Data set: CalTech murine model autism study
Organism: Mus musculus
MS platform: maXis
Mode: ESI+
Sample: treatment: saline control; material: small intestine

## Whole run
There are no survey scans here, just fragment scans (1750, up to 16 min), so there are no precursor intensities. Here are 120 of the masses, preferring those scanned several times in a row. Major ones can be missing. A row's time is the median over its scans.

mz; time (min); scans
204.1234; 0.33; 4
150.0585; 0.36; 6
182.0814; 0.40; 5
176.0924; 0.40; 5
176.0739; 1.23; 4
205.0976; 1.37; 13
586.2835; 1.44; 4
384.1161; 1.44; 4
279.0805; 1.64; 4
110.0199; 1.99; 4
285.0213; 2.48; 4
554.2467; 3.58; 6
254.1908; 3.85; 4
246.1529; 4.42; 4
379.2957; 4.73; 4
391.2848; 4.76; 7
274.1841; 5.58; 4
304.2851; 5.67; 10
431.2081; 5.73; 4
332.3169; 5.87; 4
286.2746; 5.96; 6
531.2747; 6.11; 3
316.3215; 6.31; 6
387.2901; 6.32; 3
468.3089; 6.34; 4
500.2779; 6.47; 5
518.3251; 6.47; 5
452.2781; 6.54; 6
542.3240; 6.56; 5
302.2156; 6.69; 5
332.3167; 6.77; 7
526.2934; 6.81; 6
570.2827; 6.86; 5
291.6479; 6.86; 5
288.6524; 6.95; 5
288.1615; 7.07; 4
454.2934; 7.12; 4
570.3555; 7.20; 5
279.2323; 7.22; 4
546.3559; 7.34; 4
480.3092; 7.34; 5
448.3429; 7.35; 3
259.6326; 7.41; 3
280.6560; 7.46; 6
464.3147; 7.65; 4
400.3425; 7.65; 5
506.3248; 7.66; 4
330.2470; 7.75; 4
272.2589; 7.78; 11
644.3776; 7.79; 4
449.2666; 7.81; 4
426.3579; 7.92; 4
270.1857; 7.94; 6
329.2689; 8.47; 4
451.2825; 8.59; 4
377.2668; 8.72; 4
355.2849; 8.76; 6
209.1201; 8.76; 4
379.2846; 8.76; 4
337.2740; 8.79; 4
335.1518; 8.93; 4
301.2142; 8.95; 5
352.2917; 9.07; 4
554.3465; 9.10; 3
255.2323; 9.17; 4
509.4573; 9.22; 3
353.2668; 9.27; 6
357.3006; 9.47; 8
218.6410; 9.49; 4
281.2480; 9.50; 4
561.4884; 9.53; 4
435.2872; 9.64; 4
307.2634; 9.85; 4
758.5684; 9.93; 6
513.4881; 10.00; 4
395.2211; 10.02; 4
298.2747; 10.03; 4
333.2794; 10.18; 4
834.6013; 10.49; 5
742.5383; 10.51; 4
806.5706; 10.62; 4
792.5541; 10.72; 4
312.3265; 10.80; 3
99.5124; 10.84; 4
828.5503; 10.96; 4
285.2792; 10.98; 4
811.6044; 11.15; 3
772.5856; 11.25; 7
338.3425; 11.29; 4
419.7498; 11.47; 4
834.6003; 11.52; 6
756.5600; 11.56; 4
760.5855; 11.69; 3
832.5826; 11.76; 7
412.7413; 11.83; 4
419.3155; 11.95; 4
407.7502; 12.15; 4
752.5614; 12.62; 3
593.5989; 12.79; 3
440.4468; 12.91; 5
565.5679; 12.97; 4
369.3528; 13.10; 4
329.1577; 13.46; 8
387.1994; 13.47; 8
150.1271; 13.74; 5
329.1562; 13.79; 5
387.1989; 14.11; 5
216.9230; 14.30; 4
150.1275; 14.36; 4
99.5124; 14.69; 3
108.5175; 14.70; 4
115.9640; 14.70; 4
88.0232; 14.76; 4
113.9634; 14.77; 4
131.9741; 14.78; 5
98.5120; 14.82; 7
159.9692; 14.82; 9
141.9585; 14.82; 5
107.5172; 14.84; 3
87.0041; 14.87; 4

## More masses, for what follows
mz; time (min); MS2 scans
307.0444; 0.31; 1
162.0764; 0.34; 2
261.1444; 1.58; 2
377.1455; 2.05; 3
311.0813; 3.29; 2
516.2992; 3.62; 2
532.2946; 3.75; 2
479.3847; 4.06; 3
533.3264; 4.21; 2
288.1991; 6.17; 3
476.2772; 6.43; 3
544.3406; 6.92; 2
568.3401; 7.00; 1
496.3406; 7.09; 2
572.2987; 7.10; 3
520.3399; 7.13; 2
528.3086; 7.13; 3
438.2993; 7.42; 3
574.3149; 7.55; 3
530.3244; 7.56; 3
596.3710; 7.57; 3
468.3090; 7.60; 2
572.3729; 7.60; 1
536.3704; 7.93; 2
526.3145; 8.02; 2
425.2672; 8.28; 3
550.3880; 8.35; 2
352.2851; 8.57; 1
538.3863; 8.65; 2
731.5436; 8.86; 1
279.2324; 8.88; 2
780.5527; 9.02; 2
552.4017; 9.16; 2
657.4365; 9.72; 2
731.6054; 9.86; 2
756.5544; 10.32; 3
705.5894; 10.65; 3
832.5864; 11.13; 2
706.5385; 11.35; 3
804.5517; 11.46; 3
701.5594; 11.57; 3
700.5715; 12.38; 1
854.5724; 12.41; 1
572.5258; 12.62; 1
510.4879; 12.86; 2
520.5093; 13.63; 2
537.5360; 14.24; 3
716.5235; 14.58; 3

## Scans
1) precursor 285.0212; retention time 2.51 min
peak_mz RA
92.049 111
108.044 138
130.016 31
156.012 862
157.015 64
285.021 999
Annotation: Sulfachloropyridazine, Nc1ccc(S(=O)(=O)Nc2ccc(Cl)nn2)cc1; C10H9ClN4O2S, [M+H]+. No standard was run. (p = 0.91).
Assigned peaks: m/z 285.021 precursor; m/z 156.012 C6H6NO2S+ (*S(=O)(=O)c1ccc(N)cc1); m/z 108.044 C6H6NO+ loss of C4H4ClN3OS; m/z 92.049 C6H6N+ (*c1ccc(N)cc1)
Ranked candidates for C10H9ClN4O2S [M+H]+: Sulfachloropyridazine, Nc1ccc(S(=O)(=O)Nc2ccc(Cl)nn2)cc1, p=91%; Sulfaclozine, Nc1ccc(S(=O)(=O)Nc2cncc(Cl)n2)cc1, p=4%; other, p=5%

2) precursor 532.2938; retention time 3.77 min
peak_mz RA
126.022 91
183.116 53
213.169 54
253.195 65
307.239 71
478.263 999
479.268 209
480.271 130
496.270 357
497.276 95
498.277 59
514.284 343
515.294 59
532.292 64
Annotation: [M+H]+ of C26H45NO8S; a weak lead is CC(CC(O)C(=O)NCCS(=O)(=O)O)C1CCC2C3C(O)CC4CC(O)CCC4(C)C3CC(O)C12C or something close to it. (p = 0.51). Class: Steroids and steroid derivatives.
Assigned peaks: m/z 532.292 precursor; m/z 514.284 C26H44NO7S+ loss of H2O; m/z 478.263 C26H40NO5S+ loss of 3 H2O; m/z 253.195 C19H25+; m/z 183.116 C14H15+; m/z 126.022 C2H8NO3S+
Ranked candidates for C26H45NO8S [M+H]+: CC(CC(O)C(=O)NCCS(=O)(=O)O)C1CCC2C3C(O)CC4CC(O)CCC4(C)C3CC(O)C12C, p=16%; CC(CC(O)C(=O)NCCS(=O)(=O)O)C1CC(O)C2C3C(O)CC4CC(O)CCC4(C)C3CCC12C, p=3%; other, p=81%

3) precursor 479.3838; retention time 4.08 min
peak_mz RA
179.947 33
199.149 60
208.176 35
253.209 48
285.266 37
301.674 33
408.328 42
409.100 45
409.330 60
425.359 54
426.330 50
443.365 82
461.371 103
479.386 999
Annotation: [M+H]+ of C28H50N2O4; a weak lead is Putrescine-CA, CC(CCC(=O)NCCCCN)C1CCC2C3C(O)CC4CC(O)CCC4(C)C3CC(O)C12C or something close to it.

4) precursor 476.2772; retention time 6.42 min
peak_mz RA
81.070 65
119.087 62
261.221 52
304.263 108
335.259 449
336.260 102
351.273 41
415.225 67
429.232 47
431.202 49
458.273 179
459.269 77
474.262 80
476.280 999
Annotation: LPE 18:3, C23H42NO7P, [M+H]+; lysophosphatidylethanolamine by its class-specific fragments.
Assigned peaks: m/z 476.280 precursor; m/z 415.225 C21H36O6P+ loss of C2H7NO; m/z 335.259 C21H35O3+ loss of C2H8NO4P; m/z 304.263 C20H34NO+ loss of C3H9O6P; m/z 261.221 C18H29O+; m/z 81.070 C6H9+

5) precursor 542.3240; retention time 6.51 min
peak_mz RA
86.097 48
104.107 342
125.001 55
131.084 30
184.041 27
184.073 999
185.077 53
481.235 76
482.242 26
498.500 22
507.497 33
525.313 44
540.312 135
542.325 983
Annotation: lysophosphatidylcholine; LPC 20:5; C28H48NO7P; [M+H]+.
Assigned peaks: m/z 542.325 precursor; m/z 184.073 C5H15NO4P+; m/z 125.001 C2H6O4P+; m/z 104.107 C5H14NO+; m/z 86.097 C5H12N+

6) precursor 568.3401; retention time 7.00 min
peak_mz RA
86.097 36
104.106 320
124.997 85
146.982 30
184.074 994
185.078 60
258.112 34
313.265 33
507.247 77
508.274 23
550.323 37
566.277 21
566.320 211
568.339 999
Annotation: Tentatively the lipid LPC 22:6 (C30H50NO7P, [M+H]+). This scan alone may not settle the call. (p = 0.69).
Assigned peaks: m/z 568.339 precursor; m/z 184.074 C5H15NO4P+; m/z 104.106 C5H14NO+

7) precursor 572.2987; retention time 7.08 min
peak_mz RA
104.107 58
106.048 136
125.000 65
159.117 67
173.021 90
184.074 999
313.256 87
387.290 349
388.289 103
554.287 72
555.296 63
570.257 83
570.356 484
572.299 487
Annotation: Probably LPS 22:5, C28H46NO9P, as [M+H]+. (p = 0.89).
Assigned peaks: m/z 572.299 precursor; m/z 554.287 C28H45NO8P+ loss of H2O; m/z 387.290 C25H39O3+ loss of C3H8NO6P; m/z 184.074 C5H15NO4P+; m/z 173.021 C3H10O6P+; m/z 159.117 C12H15+; m/z 125.000 C2H6O4P+; m/z 104.107 C5H14NO+

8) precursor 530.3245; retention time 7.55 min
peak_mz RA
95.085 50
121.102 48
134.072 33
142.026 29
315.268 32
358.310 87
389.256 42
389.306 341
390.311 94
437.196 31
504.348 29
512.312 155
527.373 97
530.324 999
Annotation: Lipid: LPE 22:4 (C27H48NO7P, [M+H]+). The chain is known only by its carbons and double bonds.
Assigned peaks: m/z 530.324 precursor; m/z 512.312 C27H47NO6P+ loss of H2O; m/z 389.306 C25H41O3+ loss of C2H8NO4P; m/z 389.256 C23H35NO4+•; m/z 358.310 C24H40NO+ loss of C3H9O6P; m/z 315.268 C22H35O+; m/z 142.026 C2H9NO4P+; m/z 95.085 C7H11+

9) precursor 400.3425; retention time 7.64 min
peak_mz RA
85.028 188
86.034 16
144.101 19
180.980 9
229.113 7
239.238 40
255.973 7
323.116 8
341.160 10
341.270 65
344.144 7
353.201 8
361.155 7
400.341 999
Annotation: CAR 16:0, C23H45NO4, [M+H]+; acylcarnitine by its class-specific fragments.
Assigned peaks: m/z 400.341 precursor; m/z 239.238 C16H31O+ loss of C7H15NO3; m/z 144.101 C7H14NO2+; m/z 85.028 C4H5O2+

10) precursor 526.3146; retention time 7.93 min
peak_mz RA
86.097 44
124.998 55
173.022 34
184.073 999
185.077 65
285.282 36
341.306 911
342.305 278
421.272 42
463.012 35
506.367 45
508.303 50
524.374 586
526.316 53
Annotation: Lipid LPS 18:0 (C24H48NO9P, [M+H]+); chains and positions are not fixed. (p = 0.90).
Assigned peaks: m/z 526.316 precursor; m/z 508.303 C24H47NO8P+ loss of H2O; m/z 421.272 C21H42O6P+ loss of C3H7NO3; m/z 341.306 C21H41O3+ loss of C3H8NO6P; m/z 184.073 C5H15NO4P+; m/z 86.097 C5H12N+

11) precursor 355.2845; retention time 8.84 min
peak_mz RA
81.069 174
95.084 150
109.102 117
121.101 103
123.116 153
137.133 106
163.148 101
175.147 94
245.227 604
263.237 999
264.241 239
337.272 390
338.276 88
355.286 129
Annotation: MG 18:2, C21H38O4, [M+H]+ (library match).
Assigned peaks: m/z 355.286 precursor; m/z 337.272 C21H37O3+ loss of H2O; m/z 263.237 C18H31O+ loss of C3H8O3; m/z 245.227 C18H29+; m/z 175.147 C13H19+; m/z 163.148 C12H19+ loss of C9H20O4; m/z 137.133 C10H17+; m/z 123.116 C9H15+; m/z 121.101 C9H13+; m/z 109.102 C8H13+; m/z 81.069 C6H9+

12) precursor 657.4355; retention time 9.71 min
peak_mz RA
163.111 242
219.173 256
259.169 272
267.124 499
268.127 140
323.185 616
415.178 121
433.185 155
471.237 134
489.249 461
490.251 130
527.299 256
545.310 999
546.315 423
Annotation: Tentatively CC(C)(C)c1cc(CCC(=O)OCC(CO)(CO)COC(=O)CCc2cc(C(C)(C)C)c(O)c(C(C)(C)C)c2)cc(C(C)(C)C)c1O (C39H60O8, [M+H]+). (p = 0.58).
Assigned peaks: m/z 545.310 C31H45O8+ loss of C8H16; m/z 527.299 C31H43O7+ loss of C8H18O; m/z 489.249 C27H37O8+ loss of C12H24; m/z 471.237 C27H35O7+ loss of C12H26O; m/z 433.185 C23H29O8+; m/z 323.185 C18H27O5+; m/z 259.169 C17H23O2+; m/z 219.173 C15H23O+; m/z 163.111 C11H15O+
Ranked candidates for C39H60O8 [M+H]+: CC(C)(C)c1cc(CCC(=O)OCC(CO)(CO)COC(=O)CCc2cc(C(C)(C)C)c(O)c(C(C)(C)C)c2)cc(C(C)(C)C)c1O, p=58%; CC(C)(C)c1cc(CCC(=O)OCC(C)(COC(=O)CCc2cc(C(C)(C)C)c(O)c(C(C)(C)C)c2)C(O)O)cc(C(C)(C)C)c1O, p=4%; other, p=38%

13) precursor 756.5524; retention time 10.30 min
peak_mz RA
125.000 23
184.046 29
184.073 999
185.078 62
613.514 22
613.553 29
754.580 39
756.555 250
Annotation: PC 34:3, C42H78NO8P, [M+H]+; phosphatidylcholine by its class-specific fragments.
Assigned peaks: m/z 756.555 precursor; m/z 184.073 C5H15NO4P+

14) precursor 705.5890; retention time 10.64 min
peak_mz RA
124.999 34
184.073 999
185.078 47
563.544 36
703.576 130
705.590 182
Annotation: Lipid: SM 34:0;O2 (C39H81N2O6P, [M+H]+).
Assigned peaks: m/z 705.590 precursor; m/z 184.073 C5H15NO4P+

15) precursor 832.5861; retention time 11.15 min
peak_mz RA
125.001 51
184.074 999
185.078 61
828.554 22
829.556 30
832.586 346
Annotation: PC 40:7, C48H82NO8P, [M+H]+; phosphatidylcholine by its class-specific fragments.
Assigned peaks: m/z 832.586 precursor; m/z 184.074 C5H15NO4P+

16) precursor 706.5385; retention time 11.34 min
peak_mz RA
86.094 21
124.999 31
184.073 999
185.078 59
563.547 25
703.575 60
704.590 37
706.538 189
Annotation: PC 30:0, C38H76NO8P, [M+H]+; phosphatidylcholine by its class-specific fragments.
Assigned peaks: m/z 706.538 precursor; m/z 184.073 C5H15NO4P+

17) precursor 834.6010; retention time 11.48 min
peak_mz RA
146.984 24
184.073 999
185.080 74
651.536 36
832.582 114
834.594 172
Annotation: Lipid PC 40:6 (C48H84NO8P, [M+H]+); chains and positions are not fixed. (p = 0.97).
Assigned peaks: m/z 834.594 precursor; m/z 184.073 C5H15NO4P+

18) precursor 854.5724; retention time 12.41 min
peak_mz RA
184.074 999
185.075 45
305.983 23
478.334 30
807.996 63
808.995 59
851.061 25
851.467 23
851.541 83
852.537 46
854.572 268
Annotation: phosphatidylcholine; PC 42:10; C50H80NO8P; [M+H]+.
Assigned peaks: m/z 854.572 precursor; m/z 184.074 C5H15NO4P+

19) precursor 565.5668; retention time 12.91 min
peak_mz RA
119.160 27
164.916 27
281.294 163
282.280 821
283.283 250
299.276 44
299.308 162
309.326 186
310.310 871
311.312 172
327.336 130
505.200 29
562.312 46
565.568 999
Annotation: [M+H]+ of C36H72N2O2; probably N-[2-(hexadecanoylamino)ethyl]octadecanamide, CCCCCCCCCCCCCCCCCC(=O)NCCNC(=O)CCCCCCCCCCCCCCC or a near isomer. This scan alone may not settle the call. (p = 0.74).
Assigned peaks: m/z 565.568 precursor; m/z 327.336 C20H43N2O+; m/z 310.310 C20H40NO+; m/z 309.326 C20H41N2+; m/z 282.280 C18H36NO+; m/z 281.294 C18H37N2+

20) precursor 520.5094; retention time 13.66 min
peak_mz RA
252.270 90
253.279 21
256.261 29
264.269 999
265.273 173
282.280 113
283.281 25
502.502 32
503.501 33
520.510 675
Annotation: Level 3: Cer 18:1;O2/16:0 | C34H67NO3 | [M+H-H2O]+.
Assigned peaks: m/z 520.510 precursor; m/z 282.280 C18H36NO+; m/z 264.269 C18H34N+

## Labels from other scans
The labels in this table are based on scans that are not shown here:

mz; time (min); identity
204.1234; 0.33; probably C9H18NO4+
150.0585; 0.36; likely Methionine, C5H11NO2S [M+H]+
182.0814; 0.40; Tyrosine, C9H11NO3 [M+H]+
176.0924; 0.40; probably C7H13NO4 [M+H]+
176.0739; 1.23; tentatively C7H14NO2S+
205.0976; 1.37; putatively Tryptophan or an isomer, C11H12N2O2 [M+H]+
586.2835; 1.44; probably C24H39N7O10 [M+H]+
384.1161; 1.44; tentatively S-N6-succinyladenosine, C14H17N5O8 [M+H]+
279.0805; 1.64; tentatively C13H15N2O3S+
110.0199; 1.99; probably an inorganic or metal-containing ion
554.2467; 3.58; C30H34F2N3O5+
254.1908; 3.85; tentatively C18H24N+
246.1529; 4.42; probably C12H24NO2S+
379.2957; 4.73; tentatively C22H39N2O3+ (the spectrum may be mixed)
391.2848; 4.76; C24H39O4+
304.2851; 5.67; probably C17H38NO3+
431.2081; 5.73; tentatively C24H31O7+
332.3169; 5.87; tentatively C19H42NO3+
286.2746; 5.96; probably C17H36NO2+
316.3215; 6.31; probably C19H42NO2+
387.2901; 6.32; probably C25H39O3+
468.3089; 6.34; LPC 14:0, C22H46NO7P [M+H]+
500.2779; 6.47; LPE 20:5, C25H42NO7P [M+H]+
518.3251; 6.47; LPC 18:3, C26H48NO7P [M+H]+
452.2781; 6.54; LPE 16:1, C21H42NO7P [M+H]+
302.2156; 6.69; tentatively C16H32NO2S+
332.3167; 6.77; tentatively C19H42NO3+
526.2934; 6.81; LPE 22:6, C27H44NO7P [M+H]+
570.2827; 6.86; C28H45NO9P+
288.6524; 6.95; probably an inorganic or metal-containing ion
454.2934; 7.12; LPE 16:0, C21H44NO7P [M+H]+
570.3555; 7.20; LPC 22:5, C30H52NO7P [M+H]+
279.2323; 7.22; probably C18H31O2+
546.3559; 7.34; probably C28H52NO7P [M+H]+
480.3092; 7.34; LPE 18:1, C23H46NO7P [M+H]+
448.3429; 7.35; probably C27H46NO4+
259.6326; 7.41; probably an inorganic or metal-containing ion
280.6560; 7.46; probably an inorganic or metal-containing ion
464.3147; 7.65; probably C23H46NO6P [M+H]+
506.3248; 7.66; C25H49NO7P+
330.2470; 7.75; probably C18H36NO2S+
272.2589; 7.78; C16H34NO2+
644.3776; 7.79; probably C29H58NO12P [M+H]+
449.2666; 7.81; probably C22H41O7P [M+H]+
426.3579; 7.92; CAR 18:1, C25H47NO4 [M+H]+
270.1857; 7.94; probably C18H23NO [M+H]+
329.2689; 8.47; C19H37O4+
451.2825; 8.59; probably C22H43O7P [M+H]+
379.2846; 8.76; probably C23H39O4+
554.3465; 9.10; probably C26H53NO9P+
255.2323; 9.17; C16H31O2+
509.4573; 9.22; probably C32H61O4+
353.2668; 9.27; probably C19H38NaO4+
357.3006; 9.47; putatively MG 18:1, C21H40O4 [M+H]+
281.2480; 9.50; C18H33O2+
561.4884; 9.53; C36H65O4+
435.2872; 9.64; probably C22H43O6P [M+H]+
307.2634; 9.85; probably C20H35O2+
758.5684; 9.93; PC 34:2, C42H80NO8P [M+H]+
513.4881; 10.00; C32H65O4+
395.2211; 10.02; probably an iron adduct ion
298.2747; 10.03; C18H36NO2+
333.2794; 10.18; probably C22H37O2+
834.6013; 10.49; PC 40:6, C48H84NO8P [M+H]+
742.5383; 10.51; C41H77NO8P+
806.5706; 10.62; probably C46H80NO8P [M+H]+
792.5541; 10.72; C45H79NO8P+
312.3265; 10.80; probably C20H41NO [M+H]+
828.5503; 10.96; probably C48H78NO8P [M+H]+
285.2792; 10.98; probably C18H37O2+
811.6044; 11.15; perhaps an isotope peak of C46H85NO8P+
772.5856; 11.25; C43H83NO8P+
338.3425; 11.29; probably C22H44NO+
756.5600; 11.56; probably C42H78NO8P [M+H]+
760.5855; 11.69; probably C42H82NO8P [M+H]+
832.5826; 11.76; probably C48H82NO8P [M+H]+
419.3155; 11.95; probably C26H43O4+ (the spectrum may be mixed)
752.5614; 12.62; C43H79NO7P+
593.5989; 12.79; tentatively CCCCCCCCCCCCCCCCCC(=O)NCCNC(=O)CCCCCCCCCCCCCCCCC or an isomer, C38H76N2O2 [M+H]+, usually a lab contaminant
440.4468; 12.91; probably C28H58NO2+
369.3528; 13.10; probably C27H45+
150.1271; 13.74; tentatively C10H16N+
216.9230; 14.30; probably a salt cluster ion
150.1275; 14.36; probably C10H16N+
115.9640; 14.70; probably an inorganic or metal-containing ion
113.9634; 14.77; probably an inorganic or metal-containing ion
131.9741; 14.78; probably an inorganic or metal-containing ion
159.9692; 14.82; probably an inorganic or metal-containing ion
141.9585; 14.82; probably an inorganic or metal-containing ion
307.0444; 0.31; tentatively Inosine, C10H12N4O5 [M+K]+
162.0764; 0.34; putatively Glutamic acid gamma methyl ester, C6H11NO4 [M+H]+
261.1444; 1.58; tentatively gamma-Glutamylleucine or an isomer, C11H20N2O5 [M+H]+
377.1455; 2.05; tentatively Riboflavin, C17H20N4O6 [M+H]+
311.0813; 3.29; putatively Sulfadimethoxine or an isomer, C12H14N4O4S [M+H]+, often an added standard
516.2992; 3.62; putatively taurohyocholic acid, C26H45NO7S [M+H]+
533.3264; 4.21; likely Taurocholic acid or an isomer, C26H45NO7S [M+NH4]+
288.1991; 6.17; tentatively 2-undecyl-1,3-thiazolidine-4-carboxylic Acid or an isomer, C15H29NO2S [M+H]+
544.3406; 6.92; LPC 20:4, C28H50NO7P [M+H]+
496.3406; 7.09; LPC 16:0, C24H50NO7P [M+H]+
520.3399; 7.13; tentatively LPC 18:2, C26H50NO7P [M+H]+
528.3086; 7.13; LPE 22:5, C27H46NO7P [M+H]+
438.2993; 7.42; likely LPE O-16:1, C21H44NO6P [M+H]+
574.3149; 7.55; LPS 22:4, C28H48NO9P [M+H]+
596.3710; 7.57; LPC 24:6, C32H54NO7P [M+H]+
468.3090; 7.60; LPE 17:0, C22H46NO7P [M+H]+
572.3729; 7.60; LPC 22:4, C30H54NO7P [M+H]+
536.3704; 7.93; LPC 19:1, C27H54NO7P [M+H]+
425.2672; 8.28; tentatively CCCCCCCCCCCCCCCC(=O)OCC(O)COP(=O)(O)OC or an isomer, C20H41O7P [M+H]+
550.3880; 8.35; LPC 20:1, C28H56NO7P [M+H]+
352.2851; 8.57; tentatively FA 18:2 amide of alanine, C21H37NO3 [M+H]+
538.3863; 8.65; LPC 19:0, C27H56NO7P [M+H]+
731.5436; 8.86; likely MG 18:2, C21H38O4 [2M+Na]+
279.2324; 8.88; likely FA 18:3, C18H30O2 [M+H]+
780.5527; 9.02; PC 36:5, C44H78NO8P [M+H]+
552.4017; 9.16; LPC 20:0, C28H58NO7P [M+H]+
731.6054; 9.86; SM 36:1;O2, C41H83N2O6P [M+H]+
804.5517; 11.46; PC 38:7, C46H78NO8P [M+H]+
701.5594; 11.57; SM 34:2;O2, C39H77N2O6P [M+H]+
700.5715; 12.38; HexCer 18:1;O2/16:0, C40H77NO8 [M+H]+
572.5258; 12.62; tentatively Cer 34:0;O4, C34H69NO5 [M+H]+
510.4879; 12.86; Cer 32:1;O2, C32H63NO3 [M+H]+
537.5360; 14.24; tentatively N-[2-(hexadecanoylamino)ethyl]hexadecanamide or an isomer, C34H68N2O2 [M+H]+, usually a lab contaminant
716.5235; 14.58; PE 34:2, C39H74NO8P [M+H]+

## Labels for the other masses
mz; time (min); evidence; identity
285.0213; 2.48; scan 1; Sulfachloropyridazine, C10H9ClN4O2S [M+H]+, often an added standard
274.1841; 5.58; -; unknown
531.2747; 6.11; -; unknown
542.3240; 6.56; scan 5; LPC 20:5, C28H48NO7P [M+H]+
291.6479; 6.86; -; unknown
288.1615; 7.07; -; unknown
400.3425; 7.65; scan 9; CAR 16:0, C23H45NO4 [M+H]+
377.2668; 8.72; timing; probably [M+Na]+ of the molecule that gives 355.2849 (putatively MG 18:2)
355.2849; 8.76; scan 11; putatively MG 18:2, C21H38O4 [M+H]+
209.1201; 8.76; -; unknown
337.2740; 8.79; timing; probably [M+H-H2O]+ of the molecule that gives 731.5436 (likely MG 18:2)
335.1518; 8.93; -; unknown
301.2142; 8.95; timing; probably [M+Na]+ of the molecule that gives 279.2324 (likely FA 18:3)
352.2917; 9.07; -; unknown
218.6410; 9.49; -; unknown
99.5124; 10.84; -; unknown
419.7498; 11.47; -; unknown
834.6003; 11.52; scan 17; PC 40:6, C48H84NO8P [M+H]+
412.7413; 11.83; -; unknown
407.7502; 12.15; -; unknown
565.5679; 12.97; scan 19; likely N-[2-(hexadecanoylamino)ethyl]octadecanamide or an isomer, C36H72N2O2 [M+H]+, usually a lab contaminant
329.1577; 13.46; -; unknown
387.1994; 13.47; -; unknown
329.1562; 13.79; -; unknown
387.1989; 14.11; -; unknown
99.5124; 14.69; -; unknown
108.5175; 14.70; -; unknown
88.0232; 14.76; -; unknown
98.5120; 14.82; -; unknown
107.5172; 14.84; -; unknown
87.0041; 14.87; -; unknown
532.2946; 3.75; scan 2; tentatively CC(CC(O)C(=O)NCCS(=O)(=O)O)C1CCC2C3C(O)CC4CC(O)CCC4(C)C3CC(O)C12C or an isomer, C26H45NO8S [M+H]+
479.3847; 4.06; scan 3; tentatively Putrescine-CA or an isomer, C28H50N2O4 [M+H]+
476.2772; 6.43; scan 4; LPE 18:3, C23H42NO7P [M+H]+
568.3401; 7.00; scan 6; tentatively LPC 22:6, C30H50NO7P [M+H]+
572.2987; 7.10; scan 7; likely LPS 22:5, C28H46NO9P [M+H]+
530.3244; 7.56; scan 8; LPE 22:4, C27H48NO7P [M+H]+
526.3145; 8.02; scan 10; LPS 18:0, C24H48NO9P [M+H]+
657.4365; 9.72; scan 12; tentatively CC(C)(C)c1cc(CCC(=O)OCC(CO)(CO)COC(=O)CCc2cc(C(C)(C)C)c(O)c(C(C)(C)C)c2)cc(C(C)(C)C)c1O, C39H60O8 [M+H]+, usually a lab contaminant
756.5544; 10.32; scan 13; PC 34:3, C42H78NO8P [M+H]+
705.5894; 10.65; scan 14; SM 34:0;O2, C39H81N2O6P [M+H]+
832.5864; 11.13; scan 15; PC 40:7, C48H82NO8P [M+H]+
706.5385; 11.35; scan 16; PC 30:0, C38H76NO8P [M+H]+
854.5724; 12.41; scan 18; PC 42:10, C50H80NO8P [M+H]+
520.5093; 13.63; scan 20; Cer 18:1;O2/16:0, C34H67NO3 [M+H-H2O]+

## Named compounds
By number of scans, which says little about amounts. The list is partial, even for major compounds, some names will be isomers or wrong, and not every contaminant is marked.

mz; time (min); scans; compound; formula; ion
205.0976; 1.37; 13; putatively Tryptophan or an isomer; C11H12N2O2; [M+H]+
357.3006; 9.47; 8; putatively MG 18:1; C21H40O4; [M+H]+
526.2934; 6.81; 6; LPE 22:6; C27H44NO7P; [M+H]+
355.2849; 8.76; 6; putatively MG 18:2; C21H38O4; [M+H]+
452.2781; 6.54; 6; LPE 16:1; C21H42NO7P; [M+H]+
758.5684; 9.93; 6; PC 34:2; C42H80NO8P; [M+H]+
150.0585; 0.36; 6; likely Methionine; C5H11NO2S; [M+H]+
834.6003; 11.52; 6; PC 40:6; C48H84NO8P; [M+H]+
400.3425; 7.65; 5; CAR 16:0; C23H45NO4; [M+H]+
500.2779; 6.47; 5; LPE 20:5; C25H42NO7P; [M+H]+
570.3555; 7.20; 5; LPC 22:5; C30H52NO7P; [M+H]+
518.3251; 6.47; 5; LPC 18:3; C26H48NO7P; [M+H]+
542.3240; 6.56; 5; LPC 20:5; C28H48NO7P; [M+H]+
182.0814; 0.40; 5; Tyrosine; C9H11NO3; [M+H]+
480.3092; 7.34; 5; LPE 18:1; C23H46NO7P; [M+H]+
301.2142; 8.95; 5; likely FA 18:3; C18H30O2; probably [M+Na]+
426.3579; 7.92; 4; CAR 18:1; C25H47NO4; [M+H]+
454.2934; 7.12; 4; LPE 16:0; C21H44NO7P; [M+H]+
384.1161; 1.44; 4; tentatively S-N6-succinyladenosine; C14H17N5O8; [M+H]+
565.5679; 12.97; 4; likely N-[2-(hexadecanoylamino)ethyl]octadecanamide or an isomer, usually a lab contaminant; C36H72N2O2; [M+H]+
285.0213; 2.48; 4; Sulfachloropyridazine, often an added standard; C10H9ClN4O2S; [M+H]+
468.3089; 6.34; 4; LPC 14:0; C22H46NO7P; [M+H]+
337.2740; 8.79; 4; likely MG 18:2; C21H38O4; probably [M+H-H2O]+
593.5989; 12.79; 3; tentatively CCCCCCCCCCCCCCCCCC(=O)NCCNC(=O)CCCCCCCCCCCCCCCCC or an isomer, usually a lab contaminant; C38H76N2O2; [M+H]+
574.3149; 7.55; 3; LPS 22:4; C28H48NO9P; [M+H]+
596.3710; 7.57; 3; LPC 24:6; C32H54NO7P; [M+H]+
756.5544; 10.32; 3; PC 34:3; C42H78NO8P; [M+H]+
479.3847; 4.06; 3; tentatively Putrescine-CA or an isomer; C28H50N2O4; [M+H]+
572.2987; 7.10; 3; likely LPS 22:5; C28H46NO9P; [M+H]+
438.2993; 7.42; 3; likely LPE O-16:1; C21H44NO6P; [M+H]+
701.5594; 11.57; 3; SM 34:2;O2; C39H77N2O6P; [M+H]+
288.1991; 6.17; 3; tentatively 2-undecyl-1,3-thiazolidine-4-carboxylic Acid or an isomer; C15H29NO2S; [M+H]+
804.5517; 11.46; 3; PC 38:7; C46H78NO8P; [M+H]+
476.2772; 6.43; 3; LPE 18:3; C23H42NO7P; [M+H]+
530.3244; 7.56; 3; LPE 22:4; C27H48NO7P; [M+H]+
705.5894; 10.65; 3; SM 34:0;O2; C39H81N2O6P; [M+H]+
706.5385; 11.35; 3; PC 30:0; C38H76NO8P; [M+H]+
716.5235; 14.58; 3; PE 34:2; C39H74NO8P; [M+H]+
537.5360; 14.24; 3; tentatively N-[2-(hexadecanoylamino)ethyl]hexadecanamide or an isomer, usually a lab contaminant; C34H68N2O2; [M+H]+
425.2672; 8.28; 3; tentatively CCCCCCCCCCCCCCCC(=O)OCC(O)COP(=O)(O)OC or an isomer; C20H41O7P; [M+H]+
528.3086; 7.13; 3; LPE 22:5; C27H46NO7P; [M+H]+
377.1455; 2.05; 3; tentatively Riboflavin; C17H20N4O6; [M+H]+
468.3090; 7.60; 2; LPE 17:0; C22H46NO7P; [M+H]+
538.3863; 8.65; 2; LPC 19:0; C27H56NO7P; [M+H]+
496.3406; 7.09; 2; LPC 16:0; C24H50NO7P; [M+H]+
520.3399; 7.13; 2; tentatively LPC 18:2; C26H50NO7P; [M+H]+
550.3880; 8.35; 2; LPC 20:1; C28H56NO7P; [M+H]+
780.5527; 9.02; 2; PC 36:5; C44H78NO8P; [M+H]+
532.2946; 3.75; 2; tentatively CC(CC(O)C(=O)NCCS(=O)(=O)O)C1CCC2C3C(O)CC4CC(O)CCC4(C)C3CC(O)C12C or an isomer; C26H45NO8S; [M+H]+
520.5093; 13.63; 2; Cer 18:1;O2/16:0; C34H67NO3; [M+H-H2O]+
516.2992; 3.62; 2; putatively taurohyocholic acid; C26H45NO7S; [M+H]+
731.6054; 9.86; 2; SM 36:1;O2; C41H83N2O6P; [M+H]+
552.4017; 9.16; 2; LPC 20:0; C28H58NO7P; [M+H]+
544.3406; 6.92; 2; LPC 20:4; C28H50NO7P; [M+H]+
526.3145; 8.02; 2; LPS 18:0; C24H48NO9P; [M+H]+
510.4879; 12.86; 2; Cer 32:1;O2; C32H63NO3; [M+H]+
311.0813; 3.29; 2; putatively Sulfadimethoxine or an isomer, often an added standard; C12H14N4O4S; [M+H]+
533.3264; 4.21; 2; likely Taurocholic acid or an isomer; C26H45NO7S; [M+NH4]+
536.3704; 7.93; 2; LPC 19:1; C27H54NO7P; [M+H]+
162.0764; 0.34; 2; putatively Glutamic acid gamma methyl ester; C6H11NO4; [M+H]+
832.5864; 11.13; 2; PC 40:7; C48H82NO8P; [M+H]+
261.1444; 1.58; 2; tentatively gamma-Glutamylleucine or an isomer; C11H20N2O5; [M+H]+
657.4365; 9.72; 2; tentatively CC(C)(C)c1cc(CCC(=O)OCC(CO)(CO)COC(=O)CCc2cc(C(C)(C)C)c(O)c(C(C)(C)C)c2)cc(C(C)(C)C)c1O, usually a lab contaminant; C39H60O8; [M+H]+
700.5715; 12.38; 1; HexCer 18:1;O2/16:0; C40H77NO8; [M+H]+
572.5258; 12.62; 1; tentatively Cer 34:0;O4; C34H69NO5; [M+H]+
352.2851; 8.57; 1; tentatively FA 18:2 amide of alanine; C21H37NO3; [M+H]+
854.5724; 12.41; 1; PC 42:10; C50H80NO8P; [M+H]+
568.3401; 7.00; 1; tentatively LPC 22:6; C30H50NO7P; [M+H]+
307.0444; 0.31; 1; tentatively Inosine; C10H12N4O5; [M+K]+
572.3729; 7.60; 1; LPC 22:4; C30H54NO7P; [M+H]+